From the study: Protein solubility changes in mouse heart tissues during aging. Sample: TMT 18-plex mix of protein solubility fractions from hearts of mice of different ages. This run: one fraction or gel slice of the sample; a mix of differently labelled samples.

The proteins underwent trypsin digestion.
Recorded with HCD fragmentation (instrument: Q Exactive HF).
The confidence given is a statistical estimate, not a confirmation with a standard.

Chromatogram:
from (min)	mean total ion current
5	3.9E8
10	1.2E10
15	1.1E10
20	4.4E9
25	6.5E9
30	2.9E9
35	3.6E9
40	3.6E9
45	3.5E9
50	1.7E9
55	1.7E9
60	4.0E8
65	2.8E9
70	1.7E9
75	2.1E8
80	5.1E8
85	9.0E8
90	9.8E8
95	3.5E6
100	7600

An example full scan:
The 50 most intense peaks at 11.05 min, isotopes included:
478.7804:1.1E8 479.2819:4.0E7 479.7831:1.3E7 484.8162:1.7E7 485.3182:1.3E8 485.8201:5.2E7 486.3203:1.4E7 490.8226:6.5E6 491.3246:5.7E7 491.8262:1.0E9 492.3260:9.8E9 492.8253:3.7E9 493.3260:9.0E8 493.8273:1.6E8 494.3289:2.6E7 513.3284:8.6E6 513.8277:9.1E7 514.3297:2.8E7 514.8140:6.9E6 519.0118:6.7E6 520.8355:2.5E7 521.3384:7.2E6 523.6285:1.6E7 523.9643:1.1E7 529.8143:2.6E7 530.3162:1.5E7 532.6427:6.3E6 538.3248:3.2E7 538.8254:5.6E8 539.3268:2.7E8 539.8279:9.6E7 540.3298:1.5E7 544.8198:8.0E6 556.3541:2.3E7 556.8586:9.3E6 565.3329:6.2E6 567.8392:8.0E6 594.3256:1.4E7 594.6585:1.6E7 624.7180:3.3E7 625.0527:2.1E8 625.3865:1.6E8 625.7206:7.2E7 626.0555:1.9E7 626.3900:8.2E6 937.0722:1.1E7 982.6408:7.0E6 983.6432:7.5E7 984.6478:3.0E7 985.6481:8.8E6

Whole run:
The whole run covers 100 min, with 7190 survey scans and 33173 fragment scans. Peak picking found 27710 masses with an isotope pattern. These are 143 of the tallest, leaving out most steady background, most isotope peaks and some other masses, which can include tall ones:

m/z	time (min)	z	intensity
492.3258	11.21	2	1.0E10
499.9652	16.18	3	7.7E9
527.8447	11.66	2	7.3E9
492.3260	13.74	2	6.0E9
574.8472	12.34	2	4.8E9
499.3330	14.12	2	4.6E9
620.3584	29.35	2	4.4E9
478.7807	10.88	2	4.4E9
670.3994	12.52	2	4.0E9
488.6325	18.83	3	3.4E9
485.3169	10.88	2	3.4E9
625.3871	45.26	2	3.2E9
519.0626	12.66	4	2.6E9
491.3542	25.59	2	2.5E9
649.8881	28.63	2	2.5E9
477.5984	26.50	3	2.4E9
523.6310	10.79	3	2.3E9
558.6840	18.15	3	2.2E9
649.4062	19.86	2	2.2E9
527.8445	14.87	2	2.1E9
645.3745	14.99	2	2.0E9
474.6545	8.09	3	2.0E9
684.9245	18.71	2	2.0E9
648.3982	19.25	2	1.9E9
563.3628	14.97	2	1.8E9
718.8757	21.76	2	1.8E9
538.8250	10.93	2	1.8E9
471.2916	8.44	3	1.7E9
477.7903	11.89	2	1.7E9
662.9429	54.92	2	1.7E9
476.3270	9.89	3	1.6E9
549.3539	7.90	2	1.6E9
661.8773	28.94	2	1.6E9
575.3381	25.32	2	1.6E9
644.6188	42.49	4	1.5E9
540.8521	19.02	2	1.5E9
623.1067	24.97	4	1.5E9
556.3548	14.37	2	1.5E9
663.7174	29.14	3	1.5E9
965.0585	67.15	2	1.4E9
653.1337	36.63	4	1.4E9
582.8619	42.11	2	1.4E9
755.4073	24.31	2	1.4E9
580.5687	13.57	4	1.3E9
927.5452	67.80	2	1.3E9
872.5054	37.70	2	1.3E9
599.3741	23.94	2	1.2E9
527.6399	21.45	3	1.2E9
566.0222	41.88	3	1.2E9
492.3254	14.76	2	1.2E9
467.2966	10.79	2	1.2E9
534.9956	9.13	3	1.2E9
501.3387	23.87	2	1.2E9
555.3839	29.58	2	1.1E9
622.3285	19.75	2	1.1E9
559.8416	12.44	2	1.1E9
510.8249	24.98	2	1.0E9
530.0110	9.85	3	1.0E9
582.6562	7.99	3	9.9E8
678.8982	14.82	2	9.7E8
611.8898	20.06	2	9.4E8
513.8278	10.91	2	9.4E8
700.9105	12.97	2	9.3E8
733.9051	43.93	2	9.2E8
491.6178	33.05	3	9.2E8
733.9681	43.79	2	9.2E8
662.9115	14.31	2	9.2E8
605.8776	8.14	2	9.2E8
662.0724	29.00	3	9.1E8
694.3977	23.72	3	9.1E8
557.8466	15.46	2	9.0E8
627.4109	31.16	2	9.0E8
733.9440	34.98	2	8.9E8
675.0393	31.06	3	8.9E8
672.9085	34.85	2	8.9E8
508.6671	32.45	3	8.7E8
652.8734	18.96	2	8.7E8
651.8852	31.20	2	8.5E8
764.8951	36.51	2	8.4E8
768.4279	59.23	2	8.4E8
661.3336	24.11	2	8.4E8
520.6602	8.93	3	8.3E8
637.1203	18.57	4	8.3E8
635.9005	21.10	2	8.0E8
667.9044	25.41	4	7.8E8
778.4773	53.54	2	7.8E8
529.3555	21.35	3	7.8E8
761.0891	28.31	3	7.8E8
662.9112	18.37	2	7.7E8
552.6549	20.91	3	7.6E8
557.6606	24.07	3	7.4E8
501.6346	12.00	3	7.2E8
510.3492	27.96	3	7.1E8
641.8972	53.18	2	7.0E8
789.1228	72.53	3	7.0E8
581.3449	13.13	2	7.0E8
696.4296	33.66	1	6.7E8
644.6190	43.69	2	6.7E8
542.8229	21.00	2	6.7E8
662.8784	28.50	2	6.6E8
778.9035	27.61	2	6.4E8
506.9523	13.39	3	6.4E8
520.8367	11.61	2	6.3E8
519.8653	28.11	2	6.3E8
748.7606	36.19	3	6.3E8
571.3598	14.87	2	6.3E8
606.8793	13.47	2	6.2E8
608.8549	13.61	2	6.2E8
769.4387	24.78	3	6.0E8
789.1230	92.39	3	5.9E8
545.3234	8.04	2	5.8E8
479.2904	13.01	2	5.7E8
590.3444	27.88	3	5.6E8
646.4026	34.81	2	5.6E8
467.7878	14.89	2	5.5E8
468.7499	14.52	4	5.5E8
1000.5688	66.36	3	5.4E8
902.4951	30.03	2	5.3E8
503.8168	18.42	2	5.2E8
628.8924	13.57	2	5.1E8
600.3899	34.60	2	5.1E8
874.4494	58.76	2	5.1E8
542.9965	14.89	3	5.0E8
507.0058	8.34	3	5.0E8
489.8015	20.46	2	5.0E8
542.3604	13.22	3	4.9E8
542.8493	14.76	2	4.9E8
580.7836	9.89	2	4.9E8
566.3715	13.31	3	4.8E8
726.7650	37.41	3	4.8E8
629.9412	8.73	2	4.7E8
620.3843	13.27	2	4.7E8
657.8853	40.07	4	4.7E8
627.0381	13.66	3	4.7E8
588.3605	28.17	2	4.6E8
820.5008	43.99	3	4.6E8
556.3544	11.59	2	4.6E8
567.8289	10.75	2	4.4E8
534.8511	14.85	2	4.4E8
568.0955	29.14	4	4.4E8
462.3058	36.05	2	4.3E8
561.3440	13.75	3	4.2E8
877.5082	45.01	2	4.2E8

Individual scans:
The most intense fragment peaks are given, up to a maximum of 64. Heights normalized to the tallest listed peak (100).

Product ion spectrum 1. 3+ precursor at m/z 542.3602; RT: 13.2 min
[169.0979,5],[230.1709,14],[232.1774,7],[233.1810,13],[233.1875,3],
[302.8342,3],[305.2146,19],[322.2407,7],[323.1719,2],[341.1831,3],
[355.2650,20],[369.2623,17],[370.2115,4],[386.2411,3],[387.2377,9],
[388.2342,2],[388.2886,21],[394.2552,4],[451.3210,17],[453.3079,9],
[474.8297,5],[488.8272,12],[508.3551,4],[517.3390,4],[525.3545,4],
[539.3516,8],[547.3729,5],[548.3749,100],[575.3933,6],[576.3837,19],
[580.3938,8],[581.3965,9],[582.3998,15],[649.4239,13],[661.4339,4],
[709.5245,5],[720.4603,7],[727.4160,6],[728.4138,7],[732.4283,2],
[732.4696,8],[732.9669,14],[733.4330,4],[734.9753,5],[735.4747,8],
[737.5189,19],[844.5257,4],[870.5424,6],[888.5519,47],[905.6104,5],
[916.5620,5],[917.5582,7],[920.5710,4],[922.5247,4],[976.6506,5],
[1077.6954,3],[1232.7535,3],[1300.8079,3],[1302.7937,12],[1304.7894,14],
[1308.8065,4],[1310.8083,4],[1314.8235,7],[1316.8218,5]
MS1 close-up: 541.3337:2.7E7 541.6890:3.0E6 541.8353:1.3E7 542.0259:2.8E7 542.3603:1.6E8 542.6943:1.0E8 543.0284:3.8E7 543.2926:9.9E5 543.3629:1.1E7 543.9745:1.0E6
Explained peaks: {"451.3210": "y(1)+", "548.3749": "y(2)+", "649.4239": "y(3)+", "720.4603": "y(4)+", "888.5519": "y(6)+", "737.5189": "b(1)+", "369.2623": "b(1)++", "905.6104": "b(3)+", "453.3079": "b(3)++", "976.6506": "b(4)+", "488.8272": "b(4)++", "1077.6954": "b(5)+", "539.3516": "b(5)++", "870.5424": "y(6)-H2O+", "709.5245": "a(1)+", "169.0979": "int. PA", "341.1831": "int. PAAT", "305.2146": "intact tag"}
Candidate: [+304.2071]-K[+304.2071]PAATPK[+304.2071] (almost certain, 99%)

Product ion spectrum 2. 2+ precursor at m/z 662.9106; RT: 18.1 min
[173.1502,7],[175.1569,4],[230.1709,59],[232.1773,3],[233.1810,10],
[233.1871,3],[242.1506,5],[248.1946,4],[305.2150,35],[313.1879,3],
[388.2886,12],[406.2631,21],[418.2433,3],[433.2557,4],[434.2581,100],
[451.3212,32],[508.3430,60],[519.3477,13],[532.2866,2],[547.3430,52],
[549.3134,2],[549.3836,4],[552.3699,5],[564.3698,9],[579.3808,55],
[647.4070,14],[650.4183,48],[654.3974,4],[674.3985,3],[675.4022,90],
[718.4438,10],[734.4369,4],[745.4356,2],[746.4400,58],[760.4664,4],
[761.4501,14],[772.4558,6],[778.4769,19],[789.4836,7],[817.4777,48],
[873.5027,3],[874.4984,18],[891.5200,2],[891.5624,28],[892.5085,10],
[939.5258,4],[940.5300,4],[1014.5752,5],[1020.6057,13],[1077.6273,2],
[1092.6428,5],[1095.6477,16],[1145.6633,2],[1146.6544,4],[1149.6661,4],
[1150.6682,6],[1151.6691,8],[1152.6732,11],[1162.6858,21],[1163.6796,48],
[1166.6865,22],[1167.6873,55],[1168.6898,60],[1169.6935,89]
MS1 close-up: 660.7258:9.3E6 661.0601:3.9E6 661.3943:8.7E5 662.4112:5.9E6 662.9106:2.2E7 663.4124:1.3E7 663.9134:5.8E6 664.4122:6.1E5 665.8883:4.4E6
Explained peaks: {"451.3212": "y(1)+", "508.3430": "y(2)+", "579.3808": "y(3)+", "650.4183": "y(4)+", "778.4769": "y(5)+", "891.5624": "y(6)+", "434.2581": "b(1)+", "547.3430": "b(2)+", "675.4022": "b(3)+", "746.4400": "b(4)+", "817.4777": "b(5)+", "874.4984": "b(6)+", "761.4501": "y(5)-NH3+", "406.2631": "a(1)+", "519.3477": "a(2)+", "647.4070": "a(3)+", "718.4438": "a(4)+", "789.4836": "a(5)+", "654.3974": "precursor-NH3++", "242.1506": "int. LQ", "313.1879": "int. LQA", "305.2150": "intact tag"}
Candidate: [+304.2071]-ELQAAGK[+304.2071] (almost certain, 99%)

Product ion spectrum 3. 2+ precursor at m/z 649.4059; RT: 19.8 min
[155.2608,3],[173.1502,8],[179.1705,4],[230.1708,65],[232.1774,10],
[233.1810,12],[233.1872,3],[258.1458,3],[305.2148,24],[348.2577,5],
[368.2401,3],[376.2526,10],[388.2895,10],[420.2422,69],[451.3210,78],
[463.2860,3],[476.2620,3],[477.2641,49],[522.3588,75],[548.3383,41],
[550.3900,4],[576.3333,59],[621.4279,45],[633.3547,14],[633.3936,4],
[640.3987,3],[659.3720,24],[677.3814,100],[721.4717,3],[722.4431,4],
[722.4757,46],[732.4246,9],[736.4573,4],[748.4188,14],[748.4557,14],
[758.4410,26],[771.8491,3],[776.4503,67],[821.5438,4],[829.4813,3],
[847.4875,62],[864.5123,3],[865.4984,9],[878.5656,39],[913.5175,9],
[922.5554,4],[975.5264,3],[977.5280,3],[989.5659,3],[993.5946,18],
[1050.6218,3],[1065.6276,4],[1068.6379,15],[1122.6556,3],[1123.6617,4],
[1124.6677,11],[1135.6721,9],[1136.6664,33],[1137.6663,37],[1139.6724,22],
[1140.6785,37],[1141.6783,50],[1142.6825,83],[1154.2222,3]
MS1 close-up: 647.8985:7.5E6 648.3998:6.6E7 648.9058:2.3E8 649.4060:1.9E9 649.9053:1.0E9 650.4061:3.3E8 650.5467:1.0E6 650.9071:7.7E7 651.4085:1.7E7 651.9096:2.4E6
Explained peaks: {"451.3210": "y(1)+", "522.3588": "y(2)+", "621.4279": "y(3)+", "722.4757": "y(4)+", "821.5438": "y(5)+", "878.5656": "y(6)+", "420.2422": "b(1)+", "477.2641": "b(2)+", "576.3333": "b(3)+", "677.3814": "b(4)+", "776.4503": "b(5)+", "847.4875": "b(6)+", "659.3720": "b(4)-H2O+", "758.4410": "b(5)-H2O+", "829.4813": "b(6)-H2O+", "548.3383": "a(3)+", "748.4557": "a(5)+", "640.3987": "precursor-H2O++", "258.1458": "int. GVT", "305.2148": "intact tag"}
Candidate: [+304.2071]-DGVTVAK[+304.2071] (almost certain, 99%)

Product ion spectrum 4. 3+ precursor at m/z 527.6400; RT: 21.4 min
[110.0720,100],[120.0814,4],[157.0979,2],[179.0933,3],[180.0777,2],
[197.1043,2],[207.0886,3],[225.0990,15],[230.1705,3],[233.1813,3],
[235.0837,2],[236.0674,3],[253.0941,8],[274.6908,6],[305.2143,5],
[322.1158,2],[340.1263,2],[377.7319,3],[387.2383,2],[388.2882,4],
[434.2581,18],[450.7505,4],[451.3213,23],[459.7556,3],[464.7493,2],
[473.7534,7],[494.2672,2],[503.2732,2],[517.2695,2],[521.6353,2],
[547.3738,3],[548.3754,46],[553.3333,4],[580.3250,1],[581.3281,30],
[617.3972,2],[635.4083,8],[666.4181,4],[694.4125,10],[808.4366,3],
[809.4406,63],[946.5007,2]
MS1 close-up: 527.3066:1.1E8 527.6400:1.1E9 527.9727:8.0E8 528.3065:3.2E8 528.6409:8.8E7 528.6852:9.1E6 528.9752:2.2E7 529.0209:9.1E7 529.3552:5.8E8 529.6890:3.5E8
Explained peaks: {"451.3213": "y(1)+", "548.3754": "y(2)+", "274.6908": "y(2)++", "635.4083": "y(3)+", "434.2581": "b(1)+", "581.3281": "b(2)+", "694.4125": "b(3)+", "809.4406": "b(4)+", "946.5007": "b(5)+", "473.7534": "b(5)++", "517.2695": "b(6)++", "617.3972": "y(3)-H2O+", "377.7319": "y(4)-H2O++", "464.7493": "b(5)-H2O++", "553.3333": "a(2)+", "666.4181": "a(3)+", "521.6353": "precursor-H2O+++", "197.1043": "int. HS-CO", "207.0886": "int. HS-H2O", "225.0990": "int. HS", "253.0941": "int. DH", "322.1158": "int. DHS-H2O", "340.1263": "int. DHS", "110.0720": "imm H", "120.0814": "imm F", "305.2143": "intact tag"}
Candidate: [+304.2071]-EFIDHSPK[+304.2071] (almost certain, 99%)

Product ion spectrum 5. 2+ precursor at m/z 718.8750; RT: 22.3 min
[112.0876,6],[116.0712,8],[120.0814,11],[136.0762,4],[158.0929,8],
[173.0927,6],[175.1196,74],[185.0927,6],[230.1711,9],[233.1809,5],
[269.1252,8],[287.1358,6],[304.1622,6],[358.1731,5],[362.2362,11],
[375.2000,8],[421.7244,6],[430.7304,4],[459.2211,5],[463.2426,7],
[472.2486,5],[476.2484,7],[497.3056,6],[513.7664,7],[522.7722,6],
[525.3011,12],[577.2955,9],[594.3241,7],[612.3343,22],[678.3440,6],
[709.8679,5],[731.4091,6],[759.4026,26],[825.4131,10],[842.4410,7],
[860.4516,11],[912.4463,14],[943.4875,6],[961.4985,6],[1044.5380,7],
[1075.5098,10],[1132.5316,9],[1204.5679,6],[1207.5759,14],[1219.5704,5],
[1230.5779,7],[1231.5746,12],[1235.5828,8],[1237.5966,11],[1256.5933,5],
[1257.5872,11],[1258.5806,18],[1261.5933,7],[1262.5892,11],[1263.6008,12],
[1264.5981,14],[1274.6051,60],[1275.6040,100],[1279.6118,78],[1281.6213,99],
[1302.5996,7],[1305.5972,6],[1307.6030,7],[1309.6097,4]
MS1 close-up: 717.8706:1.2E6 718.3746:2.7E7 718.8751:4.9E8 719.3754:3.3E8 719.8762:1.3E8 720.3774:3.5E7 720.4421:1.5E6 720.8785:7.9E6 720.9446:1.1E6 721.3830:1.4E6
Explained peaks: {"175.1196": "y(1)+", "304.1622": "y(2)+", "375.2000": "y(3)+", "476.2484": "y(4)+", "577.2955": "y(5)+", "678.3440": "y(6)+", "825.4131": "y(7)+", "912.4463": "y(8)+", "1075.5098": "y(9)+", "362.2362": "b(1)+", "525.3011": "b(2)+", "612.3343": "b(3)+", "759.4026": "b(4)+", "860.4516": "b(5)+", "961.4985": "b(6)+", "158.0929": "y(1)-NH3+", "287.1358": "y(2)-NH3+", "358.1731": "y(3)-NH3+", "459.2211": "y(4)-NH3+", "594.3241": "b(3)-H2O+", "842.4410": "b(5)-H2O+", "943.4875": "b(6)-H2O+", "1044.5380": "b(7)-H2O+", "497.3056": "a(2)+", "731.4091": "a(4)+", "709.8679": "precursor-H2O++", "112.0876": "imm R-NH3", "120.0814": "imm F", "136.0762": "imm Y"}
Candidate: [+304.2071]-GYSFTTTAER (almost certain, 99%)

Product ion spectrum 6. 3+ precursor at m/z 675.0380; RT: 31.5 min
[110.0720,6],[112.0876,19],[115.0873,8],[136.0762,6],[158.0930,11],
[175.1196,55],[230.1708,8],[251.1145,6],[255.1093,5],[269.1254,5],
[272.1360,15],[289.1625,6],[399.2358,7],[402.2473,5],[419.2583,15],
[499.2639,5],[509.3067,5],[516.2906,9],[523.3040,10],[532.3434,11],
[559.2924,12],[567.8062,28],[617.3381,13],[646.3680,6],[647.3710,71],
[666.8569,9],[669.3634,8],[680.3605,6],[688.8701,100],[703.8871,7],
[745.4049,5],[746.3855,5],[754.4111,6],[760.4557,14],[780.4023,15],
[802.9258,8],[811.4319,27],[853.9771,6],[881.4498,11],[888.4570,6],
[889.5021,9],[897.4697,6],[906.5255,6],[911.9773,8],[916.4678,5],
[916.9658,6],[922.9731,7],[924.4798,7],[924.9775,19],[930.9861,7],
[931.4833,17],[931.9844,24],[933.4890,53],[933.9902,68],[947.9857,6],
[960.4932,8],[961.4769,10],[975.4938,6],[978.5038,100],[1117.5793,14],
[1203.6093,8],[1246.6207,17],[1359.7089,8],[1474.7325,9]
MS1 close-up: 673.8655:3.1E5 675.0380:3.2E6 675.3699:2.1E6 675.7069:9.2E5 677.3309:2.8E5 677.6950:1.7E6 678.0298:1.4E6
Explained peaks: {"175.1196": "y(1)+", "289.1625": "y(2)+", "402.2473": "y(3)+", "516.2906": "y(4)+", "617.3381": "y(5)+", "780.4023": "y(6)+", "881.4498": "y(7)+", "978.5038": "y(8)+", "567.8062": "y(9)++", "688.8701": "y(11)++", "746.3855": "y(12)++", "802.9258": "y(13)++", "419.2583": "b(1)+", "532.3434": "b(2)+", "647.3710": "b(3)+", "760.4557": "b(4)+", "889.5021": "b(5)+", "523.3040": "b(6)++", "703.8871": "b(9)++", "754.4111": "b(10)++", "811.4319": "b(11)++", "158.0930": "y(1)-NH3+", "272.1360": "y(2)-NH3+", "499.2639": "y(4)-NH3+", "960.4932": "y(8)-H2O+", "961.4769": "y(8)-NH3+", "1117.5793": "y(9)-NH3+", "559.2924": "y(9)-NH3++", "1246.6207": "y(10)-NH3+", "1359.7089": "y(11)-NH3+", "680.3605": "y(11)-NH3++", "1474.7325": "y(12)-NH3+", "745.4049": "b(10)-H2O++", "669.3634": "precursor-NH3+++", "399.2358": "int. IER", "112.0876": "imm R-NH3", "136.0762": "imm Y"}
Candidate: [+304.2071]-NLDIERPTYTNLNR (almost certain, 99%)

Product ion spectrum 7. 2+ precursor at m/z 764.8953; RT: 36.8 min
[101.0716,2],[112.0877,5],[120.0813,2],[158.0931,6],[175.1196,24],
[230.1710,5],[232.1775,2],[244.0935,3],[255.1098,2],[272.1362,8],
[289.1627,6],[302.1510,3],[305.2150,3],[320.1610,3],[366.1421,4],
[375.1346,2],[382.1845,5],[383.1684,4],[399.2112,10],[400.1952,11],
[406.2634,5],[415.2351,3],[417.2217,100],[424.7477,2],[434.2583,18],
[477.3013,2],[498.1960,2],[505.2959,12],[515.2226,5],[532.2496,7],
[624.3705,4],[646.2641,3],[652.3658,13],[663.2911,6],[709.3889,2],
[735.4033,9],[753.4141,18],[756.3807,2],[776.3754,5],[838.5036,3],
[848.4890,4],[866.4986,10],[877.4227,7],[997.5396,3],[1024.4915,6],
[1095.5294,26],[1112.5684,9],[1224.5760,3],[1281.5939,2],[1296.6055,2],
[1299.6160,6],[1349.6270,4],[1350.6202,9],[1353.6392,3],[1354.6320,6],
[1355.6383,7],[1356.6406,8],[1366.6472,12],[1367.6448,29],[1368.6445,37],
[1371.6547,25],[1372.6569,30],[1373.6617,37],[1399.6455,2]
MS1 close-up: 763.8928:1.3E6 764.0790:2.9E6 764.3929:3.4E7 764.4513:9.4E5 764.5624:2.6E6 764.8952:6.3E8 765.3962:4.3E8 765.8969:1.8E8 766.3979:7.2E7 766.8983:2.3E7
Explained peaks: {"175.1196": "y(1)+", "289.1627": "y(2)+", "417.2217": "y(3)+", "532.2496": "y(4)+", "663.2911": "y(5)+", "776.3754": "y(6)+", "877.4227": "y(7)+", "1024.4915": "y(8)+", "1095.5294": "y(9)+", "434.2583": "b(1)+", "505.2959": "b(2)+", "652.3658": "b(3)+", "753.4141": "b(4)+", "866.4986": "b(5)+", "997.5396": "b(6)+", "1112.5684": "b(7)+", "158.0931": "y(1)-NH3+", "272.1362": "y(2)-NH3+", "399.2112": "y(3)-H2O+", "400.1952": "y(3)-NH3+", "515.2226": "y(4)-NH3+", "646.2641": "y(5)-NH3+", "735.4033": "b(4)-H2O+", "848.4890": "b(5)-H2O+", "406.2634": "a(1)+", "477.3013": "a(2)+", "624.3705": "a(3)+", "838.5036": "a(5)+", "756.3807": "precursor-NH3++", "244.0935": "int. DQ", "302.1510": "int. AFT-H2O", "320.1610": "int. AFT", "375.1346": "int. MDQ", "101.0716": "imm Q", "112.0877": "imm R-NH3", "120.0813": "imm F", "305.2150": "intact tag"}
Candidate: [+304.2071]-EAFTIMDQNR (almost certain, 99%)

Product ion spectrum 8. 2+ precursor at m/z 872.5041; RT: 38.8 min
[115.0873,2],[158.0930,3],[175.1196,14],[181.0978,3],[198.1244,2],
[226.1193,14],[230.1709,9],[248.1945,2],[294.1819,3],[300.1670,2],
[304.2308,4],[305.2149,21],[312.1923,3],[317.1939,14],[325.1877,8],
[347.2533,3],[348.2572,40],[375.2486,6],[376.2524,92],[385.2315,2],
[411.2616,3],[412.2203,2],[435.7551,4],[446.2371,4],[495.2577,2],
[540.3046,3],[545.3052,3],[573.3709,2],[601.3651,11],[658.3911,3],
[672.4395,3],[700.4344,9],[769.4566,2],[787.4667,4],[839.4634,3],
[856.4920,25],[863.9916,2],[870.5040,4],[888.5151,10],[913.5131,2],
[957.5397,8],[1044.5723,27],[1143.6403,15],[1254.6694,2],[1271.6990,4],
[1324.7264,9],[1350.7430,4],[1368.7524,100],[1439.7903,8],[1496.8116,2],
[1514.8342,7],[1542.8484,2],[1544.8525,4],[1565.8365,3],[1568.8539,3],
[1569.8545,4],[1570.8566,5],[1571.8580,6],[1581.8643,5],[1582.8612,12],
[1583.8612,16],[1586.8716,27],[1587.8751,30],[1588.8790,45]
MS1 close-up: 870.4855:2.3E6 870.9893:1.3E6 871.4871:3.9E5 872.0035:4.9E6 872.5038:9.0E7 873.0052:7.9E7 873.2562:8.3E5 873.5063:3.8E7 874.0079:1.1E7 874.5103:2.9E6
Explained peaks: {"175.1196": "y(1)+", "317.1939": "y(3)+", "446.2371": "y(4)+", "545.3052": "y(5)+", "658.3911": "y(6)+", "856.4920": "y(8)+", "957.5397": "y(9)+", "1044.5723": "y(10)+", "1143.6403": "y(11)+", "1271.6990": "y(12)+", "1368.7524": "y(13)+", "376.2524": "b(1)+", "601.3651": "b(3)+", "700.4344": "b(4)+", "787.4667": "b(5)+", "888.5151": "b(6)+", "158.0930": "y(1)-NH3+", "300.1670": "y(3)-NH3+", "839.4634": "y(8)-NH3+", "1254.6694": "y(12)-NH3+", "1350.7430": "y(13)-H2O+", "769.4566": "b(5)-H2O+", "870.5040": "b(6)-H2O+", "348.2572": "a(1)+", "573.3709": "a(3)+", "672.4395": "a(4)+", "863.9916": "precursor-NH3++", "198.1244": "int. PQ-CO", "226.1193": "int. PQ", "294.1819": "int. PTL-H2O", "312.1923": "int. PTL", "325.1877": "int. PQV", "411.2616": "int. PTLV", "412.2203": "int. PQVS", "540.3046": "int. PTLVE", "305.2149": "intact tag"}
Candidate: [+304.2071]-APQVSTPTLVEAAR (almost certain, 99%)

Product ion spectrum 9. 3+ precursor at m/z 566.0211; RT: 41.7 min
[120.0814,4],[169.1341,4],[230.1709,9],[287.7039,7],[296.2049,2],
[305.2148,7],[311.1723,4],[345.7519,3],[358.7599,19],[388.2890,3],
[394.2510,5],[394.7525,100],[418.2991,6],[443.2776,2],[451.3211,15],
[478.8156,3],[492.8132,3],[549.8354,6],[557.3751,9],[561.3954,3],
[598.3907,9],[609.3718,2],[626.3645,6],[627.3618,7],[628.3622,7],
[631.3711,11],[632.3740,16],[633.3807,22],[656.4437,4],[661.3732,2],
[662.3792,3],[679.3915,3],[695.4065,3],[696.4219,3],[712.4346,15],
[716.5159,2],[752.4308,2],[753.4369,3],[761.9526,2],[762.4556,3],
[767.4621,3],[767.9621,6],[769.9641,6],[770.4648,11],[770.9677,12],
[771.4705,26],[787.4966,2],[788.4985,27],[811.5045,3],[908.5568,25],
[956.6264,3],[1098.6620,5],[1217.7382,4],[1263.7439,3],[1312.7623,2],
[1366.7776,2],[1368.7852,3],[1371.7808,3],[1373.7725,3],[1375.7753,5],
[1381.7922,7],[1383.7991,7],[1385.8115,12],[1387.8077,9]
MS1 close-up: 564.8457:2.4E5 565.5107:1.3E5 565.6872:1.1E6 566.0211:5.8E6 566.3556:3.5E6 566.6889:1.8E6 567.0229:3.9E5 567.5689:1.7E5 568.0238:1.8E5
Explained peaks: {"451.3211": "y(1)+", "598.3907": "y(2)+", "712.4346": "y(3)+", "811.5045": "y(4)+", "908.5568": "y(5)+", "418.2991": "b(1)+", "287.7039": "b(2)++", "788.4985": "b(4)+", "394.7525": "b(4)++", "443.2776": "b(5)++", "492.8132": "b(6)++", "1098.6620": "b(7)+", "549.8354": "b(7)++", "695.4065": "y(3)-NH3+", "631.3711": "y(8)-NH3++", "557.3751": "b(2)-NH3+", "656.4437": "b(3)-NH3+", "771.4705": "b(4)-NH3+", "311.1723": "int. PVN", "120.0814": "imm F", "305.2148": "intact tag"}
Candidate: [+304.2071]-LRVDPVNFK[+304.2071] (almost certain, 99%)

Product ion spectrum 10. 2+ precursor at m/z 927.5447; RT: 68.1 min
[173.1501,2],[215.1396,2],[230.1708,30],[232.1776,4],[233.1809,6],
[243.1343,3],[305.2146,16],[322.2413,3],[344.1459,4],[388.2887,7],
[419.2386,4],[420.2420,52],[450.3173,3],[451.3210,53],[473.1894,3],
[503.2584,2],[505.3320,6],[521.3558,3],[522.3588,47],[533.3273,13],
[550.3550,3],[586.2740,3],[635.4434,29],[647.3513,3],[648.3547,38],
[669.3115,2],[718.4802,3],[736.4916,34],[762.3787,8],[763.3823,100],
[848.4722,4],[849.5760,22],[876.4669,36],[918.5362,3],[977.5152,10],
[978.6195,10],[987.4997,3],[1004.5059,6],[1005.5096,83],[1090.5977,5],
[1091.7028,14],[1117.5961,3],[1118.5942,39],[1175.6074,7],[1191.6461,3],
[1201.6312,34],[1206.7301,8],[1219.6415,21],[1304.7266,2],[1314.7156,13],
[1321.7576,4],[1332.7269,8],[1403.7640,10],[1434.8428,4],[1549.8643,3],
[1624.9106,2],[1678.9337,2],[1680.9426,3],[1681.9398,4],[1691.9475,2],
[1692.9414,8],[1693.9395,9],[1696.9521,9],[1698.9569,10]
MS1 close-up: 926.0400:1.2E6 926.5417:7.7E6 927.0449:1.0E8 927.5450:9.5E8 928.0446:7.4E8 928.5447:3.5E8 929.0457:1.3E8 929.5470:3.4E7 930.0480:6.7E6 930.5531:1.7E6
Explained peaks: {"451.3210": "y(1)+", "522.3588": "y(2)+", "635.4434": "y(3)+", "736.4916": "y(4)+", "849.5760": "y(5)+", "978.6195": "y(6)+", "1091.7028": "y(7)+", "1206.7301": "y(8)+", "1321.7576": "y(9)+", "1434.8428": "y(10)+", "420.2420": "b(1)+", "533.3273": "b(2)+", "648.3547": "b(3)+", "763.3823": "b(4)+", "876.4669": "b(5)+", "1005.5096": "b(6)+", "1118.5942": "b(7)+", "1219.6415": "b(8)+", "1332.7269": "b(9)+", "1403.7640": "b(10)+", "718.4802": "y(4)-H2O+", "1304.7266": "y(9)-NH3+", "987.4997": "b(6)-H2O+", "1201.6312": "b(8)-H2O+", "1314.7156": "b(9)-H2O+", "505.3320": "a(2)+", "848.4722": "a(5)+", "977.5152": "a(6)+", "1090.5977": "a(7)+", "1191.6461": "a(8)+", "918.5362": "precursor-H2O++", "215.1396": "int. LT", "243.1343": "int. LE", "344.1459": "int. IDD", "473.1894": "int. DDLE", "305.2146": "intact tag"}
Candidate: [+304.2071]-DIDDLELTLAK[+304.2071] (almost certain, 99%)

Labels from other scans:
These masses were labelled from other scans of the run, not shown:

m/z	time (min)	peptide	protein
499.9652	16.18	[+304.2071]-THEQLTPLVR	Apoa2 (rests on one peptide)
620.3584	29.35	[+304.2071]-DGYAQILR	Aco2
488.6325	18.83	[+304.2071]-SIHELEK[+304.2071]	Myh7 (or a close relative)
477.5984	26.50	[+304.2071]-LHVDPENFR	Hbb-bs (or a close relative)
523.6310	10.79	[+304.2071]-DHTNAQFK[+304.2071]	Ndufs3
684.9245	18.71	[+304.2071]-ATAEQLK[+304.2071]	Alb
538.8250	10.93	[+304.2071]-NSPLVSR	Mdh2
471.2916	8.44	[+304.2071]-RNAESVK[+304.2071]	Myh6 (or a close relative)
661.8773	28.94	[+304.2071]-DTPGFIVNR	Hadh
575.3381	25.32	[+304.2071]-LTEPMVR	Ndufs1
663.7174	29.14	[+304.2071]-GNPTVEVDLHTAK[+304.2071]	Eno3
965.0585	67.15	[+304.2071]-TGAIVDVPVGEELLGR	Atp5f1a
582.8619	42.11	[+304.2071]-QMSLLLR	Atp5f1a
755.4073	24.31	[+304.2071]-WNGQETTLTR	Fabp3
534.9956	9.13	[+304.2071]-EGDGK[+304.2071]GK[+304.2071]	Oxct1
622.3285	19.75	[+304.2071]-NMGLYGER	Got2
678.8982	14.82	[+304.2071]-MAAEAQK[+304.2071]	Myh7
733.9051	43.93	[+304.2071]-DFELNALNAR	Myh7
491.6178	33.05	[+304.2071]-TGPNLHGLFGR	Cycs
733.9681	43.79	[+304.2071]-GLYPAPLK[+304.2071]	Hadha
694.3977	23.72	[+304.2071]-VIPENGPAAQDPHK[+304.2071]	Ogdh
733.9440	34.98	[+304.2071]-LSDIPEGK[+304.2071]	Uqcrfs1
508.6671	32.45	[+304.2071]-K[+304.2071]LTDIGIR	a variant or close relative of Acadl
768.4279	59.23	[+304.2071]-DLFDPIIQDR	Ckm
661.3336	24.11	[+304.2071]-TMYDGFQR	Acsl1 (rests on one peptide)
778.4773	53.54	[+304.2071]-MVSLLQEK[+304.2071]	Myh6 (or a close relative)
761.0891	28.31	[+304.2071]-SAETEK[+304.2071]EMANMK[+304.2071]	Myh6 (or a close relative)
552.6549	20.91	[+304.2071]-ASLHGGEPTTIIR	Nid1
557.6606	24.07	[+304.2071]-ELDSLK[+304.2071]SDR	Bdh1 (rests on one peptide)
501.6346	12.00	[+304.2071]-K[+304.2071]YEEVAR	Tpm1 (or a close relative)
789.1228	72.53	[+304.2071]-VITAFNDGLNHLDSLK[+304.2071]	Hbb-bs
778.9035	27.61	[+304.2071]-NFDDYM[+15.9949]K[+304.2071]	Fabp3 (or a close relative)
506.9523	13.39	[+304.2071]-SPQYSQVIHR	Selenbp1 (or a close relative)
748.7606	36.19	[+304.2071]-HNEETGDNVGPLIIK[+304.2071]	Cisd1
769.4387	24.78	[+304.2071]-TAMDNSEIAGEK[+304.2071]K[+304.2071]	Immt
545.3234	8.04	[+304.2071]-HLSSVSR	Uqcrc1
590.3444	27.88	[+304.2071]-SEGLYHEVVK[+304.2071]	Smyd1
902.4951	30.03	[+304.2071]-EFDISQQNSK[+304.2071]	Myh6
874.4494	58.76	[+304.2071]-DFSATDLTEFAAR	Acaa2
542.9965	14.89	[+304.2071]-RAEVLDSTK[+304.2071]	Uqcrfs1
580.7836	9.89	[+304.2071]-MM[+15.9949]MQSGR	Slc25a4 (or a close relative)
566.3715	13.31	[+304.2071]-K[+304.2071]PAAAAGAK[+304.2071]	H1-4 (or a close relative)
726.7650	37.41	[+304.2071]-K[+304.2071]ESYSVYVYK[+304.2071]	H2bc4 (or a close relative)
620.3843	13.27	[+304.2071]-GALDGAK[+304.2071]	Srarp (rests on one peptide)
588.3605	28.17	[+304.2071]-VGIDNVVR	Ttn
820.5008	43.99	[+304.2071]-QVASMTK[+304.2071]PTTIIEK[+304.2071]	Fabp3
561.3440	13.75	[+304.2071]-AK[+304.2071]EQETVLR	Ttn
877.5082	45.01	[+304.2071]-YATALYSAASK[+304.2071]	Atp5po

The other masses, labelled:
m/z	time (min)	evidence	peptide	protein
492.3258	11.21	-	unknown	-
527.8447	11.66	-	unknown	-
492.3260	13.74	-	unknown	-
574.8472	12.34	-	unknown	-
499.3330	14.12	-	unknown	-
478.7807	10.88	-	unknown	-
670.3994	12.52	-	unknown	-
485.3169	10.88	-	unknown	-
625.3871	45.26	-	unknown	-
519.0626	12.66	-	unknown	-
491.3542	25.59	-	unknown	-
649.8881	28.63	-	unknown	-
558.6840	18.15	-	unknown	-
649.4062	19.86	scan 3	[+304.2071]-DGVTVAK[+304.2071]	Hspd1
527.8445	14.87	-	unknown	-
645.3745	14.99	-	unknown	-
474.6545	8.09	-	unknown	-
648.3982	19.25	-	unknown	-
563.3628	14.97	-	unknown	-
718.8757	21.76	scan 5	[+304.2071]-GYSFTTTAER	Actg1 (or a close relative)
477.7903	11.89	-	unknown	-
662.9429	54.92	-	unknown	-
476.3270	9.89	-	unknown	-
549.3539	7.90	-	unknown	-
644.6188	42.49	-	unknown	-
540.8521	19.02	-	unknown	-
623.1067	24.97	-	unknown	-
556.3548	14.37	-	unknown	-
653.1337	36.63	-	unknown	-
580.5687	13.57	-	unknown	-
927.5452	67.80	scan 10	[+304.2071]-DIDDLELTLAK[+304.2071]	Myh6 (or a close relative)
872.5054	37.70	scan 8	[+304.2071]-APQVSTPTLVEAAR	Alb
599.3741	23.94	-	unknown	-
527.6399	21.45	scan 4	[+304.2071]-EFIDHSPK[+304.2071]	Ndufb5
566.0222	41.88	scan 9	[+304.2071]-LRVDPVNFK[+304.2071]	Hba (or a close relative)
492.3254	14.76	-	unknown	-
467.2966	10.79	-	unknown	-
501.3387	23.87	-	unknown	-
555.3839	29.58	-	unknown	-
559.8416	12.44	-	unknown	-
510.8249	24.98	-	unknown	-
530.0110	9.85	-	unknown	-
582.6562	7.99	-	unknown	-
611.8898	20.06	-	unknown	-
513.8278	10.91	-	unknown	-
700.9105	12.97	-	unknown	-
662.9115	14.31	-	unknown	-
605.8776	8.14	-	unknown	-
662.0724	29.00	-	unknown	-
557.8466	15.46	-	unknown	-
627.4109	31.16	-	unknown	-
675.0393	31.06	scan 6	[+304.2071]-NLDIERPTYTNLNR	Tuba1a (or a close relative)
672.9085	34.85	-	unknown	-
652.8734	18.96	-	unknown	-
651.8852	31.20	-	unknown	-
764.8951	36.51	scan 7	[+304.2071]-EAFTIMDQNR	Myl2 (or a close relative)
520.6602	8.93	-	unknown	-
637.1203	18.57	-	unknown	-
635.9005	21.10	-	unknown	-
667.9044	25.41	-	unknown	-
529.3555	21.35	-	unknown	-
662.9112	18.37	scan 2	[+304.2071]-ELQAAGK[+304.2071]	Gpi
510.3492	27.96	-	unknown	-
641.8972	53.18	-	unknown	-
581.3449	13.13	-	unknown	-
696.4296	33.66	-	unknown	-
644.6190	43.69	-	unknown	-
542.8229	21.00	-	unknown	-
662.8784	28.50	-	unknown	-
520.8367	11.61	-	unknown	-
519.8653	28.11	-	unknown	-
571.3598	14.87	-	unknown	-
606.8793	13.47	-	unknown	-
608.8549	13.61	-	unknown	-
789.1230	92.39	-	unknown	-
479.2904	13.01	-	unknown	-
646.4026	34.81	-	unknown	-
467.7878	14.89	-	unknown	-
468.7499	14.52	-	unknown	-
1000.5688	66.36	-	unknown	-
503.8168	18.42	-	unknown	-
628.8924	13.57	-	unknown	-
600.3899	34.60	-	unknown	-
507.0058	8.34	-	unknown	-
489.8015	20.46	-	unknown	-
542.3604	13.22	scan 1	[+304.2071]-K[+304.2071]PAATPK[+304.2071]	H1-0
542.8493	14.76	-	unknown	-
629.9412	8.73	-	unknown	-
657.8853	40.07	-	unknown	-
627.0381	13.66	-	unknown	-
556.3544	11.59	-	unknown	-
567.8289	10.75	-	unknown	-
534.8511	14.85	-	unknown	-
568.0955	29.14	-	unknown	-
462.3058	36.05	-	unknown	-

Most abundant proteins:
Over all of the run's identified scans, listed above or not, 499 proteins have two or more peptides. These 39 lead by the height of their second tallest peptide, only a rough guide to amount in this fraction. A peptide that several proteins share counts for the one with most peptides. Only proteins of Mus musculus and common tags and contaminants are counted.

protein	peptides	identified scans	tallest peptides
ATP synthase F(1) complex subunit alpha, mitochondrial (Atp5f1a, Q03265)	9	160	1.4E9 1.4E9 3.6E8
Myosin-6 (Myh6, Q02566)	58	607	1.7E9 1.3E9 7.8E8
Albumin (Alb, P07724)	4	89	2.0E9 1.3E9 8.3E7
Myosin-7 (Myh7, Q91Z83)	13	66	3.4E9 9.7E8 9.2E8
Actin, cytoplasmic 2 (Actg1, P63260) (or a close relative)	13	256	1.8E9 7.1E8 4.0E8
Beta-globin (Hbb-bs, A8DUK4)	6	117	2.4E9 7.0E8 1.5E8
Fatty acid-binding protein, heart (Fabp3, P11404)	4	51	1.4E9 6.4E8 4.6E8
Cytochrome b-c1 complex subunit Rieske, mitochondrial (Uqcrfs1, Q9CR68)	4	17	8.9E8 5.0E8 3.6E8
Titin (Ttn, A2ASS6)	102	237	4.6E8 4.2E8 3.3E8
60 kDa heat shock protein, mitochondrial (Hspd1, P63038)	8	36	2.2E9 3.6E8 1.3E8
Aconitate hydratase, mitochondrial (Aco2, Q99KI0)	7	51	4.4E9 3.5E8 7.7E7
MICOS complex subunit Mic60 (Immt, Q8CAQ8)	5	44	6.0E8 3.4E8 1.1E7
Histone H1.4 (H1-4, P43274) (or a close relative)	3	6	4.8E8 2.9E8 8.2E6
Myomesin-1 (Myom1, Q62234)	9	29	3.6E8 2.4E8 4.5E7
Malate dehydrogenase, mitochondrial (Mdh2, P08249)	7	21	1.8E9 2.1E8 7.0E6
Tropomyosin alpha-1 chain (Tpm1, P58771)	13	76	7.2E8 2.0E8 1.3E8
Myosin-binding protein C, cardiac-type (Mybpc3, O70468)	17	158	2.4E8 1.9E8 1.9E8
Cytochrome b-c1 complex subunit 1, mitochondrial (Uqcrc1, Q9CZ13)	6	18	5.8E8 1.5E8 1.5E7
Long-chain specific acyl-CoA dehydrogenase, mitochondrial (Acadl, P51174)	3	37	8.7E8 1.4E8 5.5E7
Carnitine O-palmitoyltransferase 2, mitochondrial (Cpt2, P52825)	3	7	3.5E8 1.4E8 7.9E6
Dystrophin (Dmd, P11531)	12	33	1.9E8 1.3E8 7.8E7
Apolipoprotein E (Apoe, P08226)	2	20	2.7E8 1.3E8
Methanethiol oxidase (Selenbp1, P17563)	5	17	6.4E8 1.3E8 8.7E7
Creatine kinase M-type (Ckm, P07310)	7	93	8.4E8 1.2E8 7.8E7
Desmoplakin (Dsp, E9Q557)	13	33	1.8E8 1.2E8 1.1E8
Very long-chain specific acyl-CoA dehydrogenase, mitochondrial (Acadvl, P50544)	5	24	1.3E8 1.2E8 1.1E7
NADH dehydrogenase [ubiquinone] iron-sulfur protein 3, mitochondrial (Ndufs3, Q9DCT2)	3	18	2.3E9 1.2E8 1.9E5
Vinculin (Vcl, Q64727)	11	54	1.5E8 1.1E8 3.6E7
Histone-lysine N-methyltransferase Smyd1 (Smyd1, P97443)	3	10	5.6E8 1.1E8 5.1E6
Beta-enolase (Eno3, P21550)	3	28	1.5E9 1.0E8 2.0E6
Spectrin alpha chain, non-erythrocytic 1 (Sptan1, P16546)	8	18	1.5E8 1.0E8 2.0E7
Histone H1.0 (H1-0, P10922)	2	5	4.9E8 1.0E8
NADH-ubiquinone oxidoreductase 75 kDa subunit, mitochondrial (Ndufs1, Q91VD9)	8	70	1.6E9 9.6E7 3.7E7
Prelamin-A/C (Lmna, P48678)	5	20	1.3E8 9.6E7 9.1E7
Aspartate aminotransferase, mitochondrial (Got2, P05202)	5	29	1.1E9 9.4E7 5.3E6
Tubulin alpha-1A chain (Tuba1a, P68369) (or a close relative)	4	15	8.9E8 9.0E7 1.7E6
Glycogen phosphorylase, muscle form (Pygm, Q9WUB3)	8	14	1.1E8 8.1E7 6.9E7
Leucine-rich PPR motif-containing protein, mitochondrial (Lrpprc, Q6PB66)	6	27	9.6E7 7.6E7 3.1E7
NADH dehydrogenase [ubiquinone] 1 alpha subcomplex subunit 9, mitochondrial (Ndufa9, Q9DC69)	3	8	1.8E8 7.6E7 1.5E7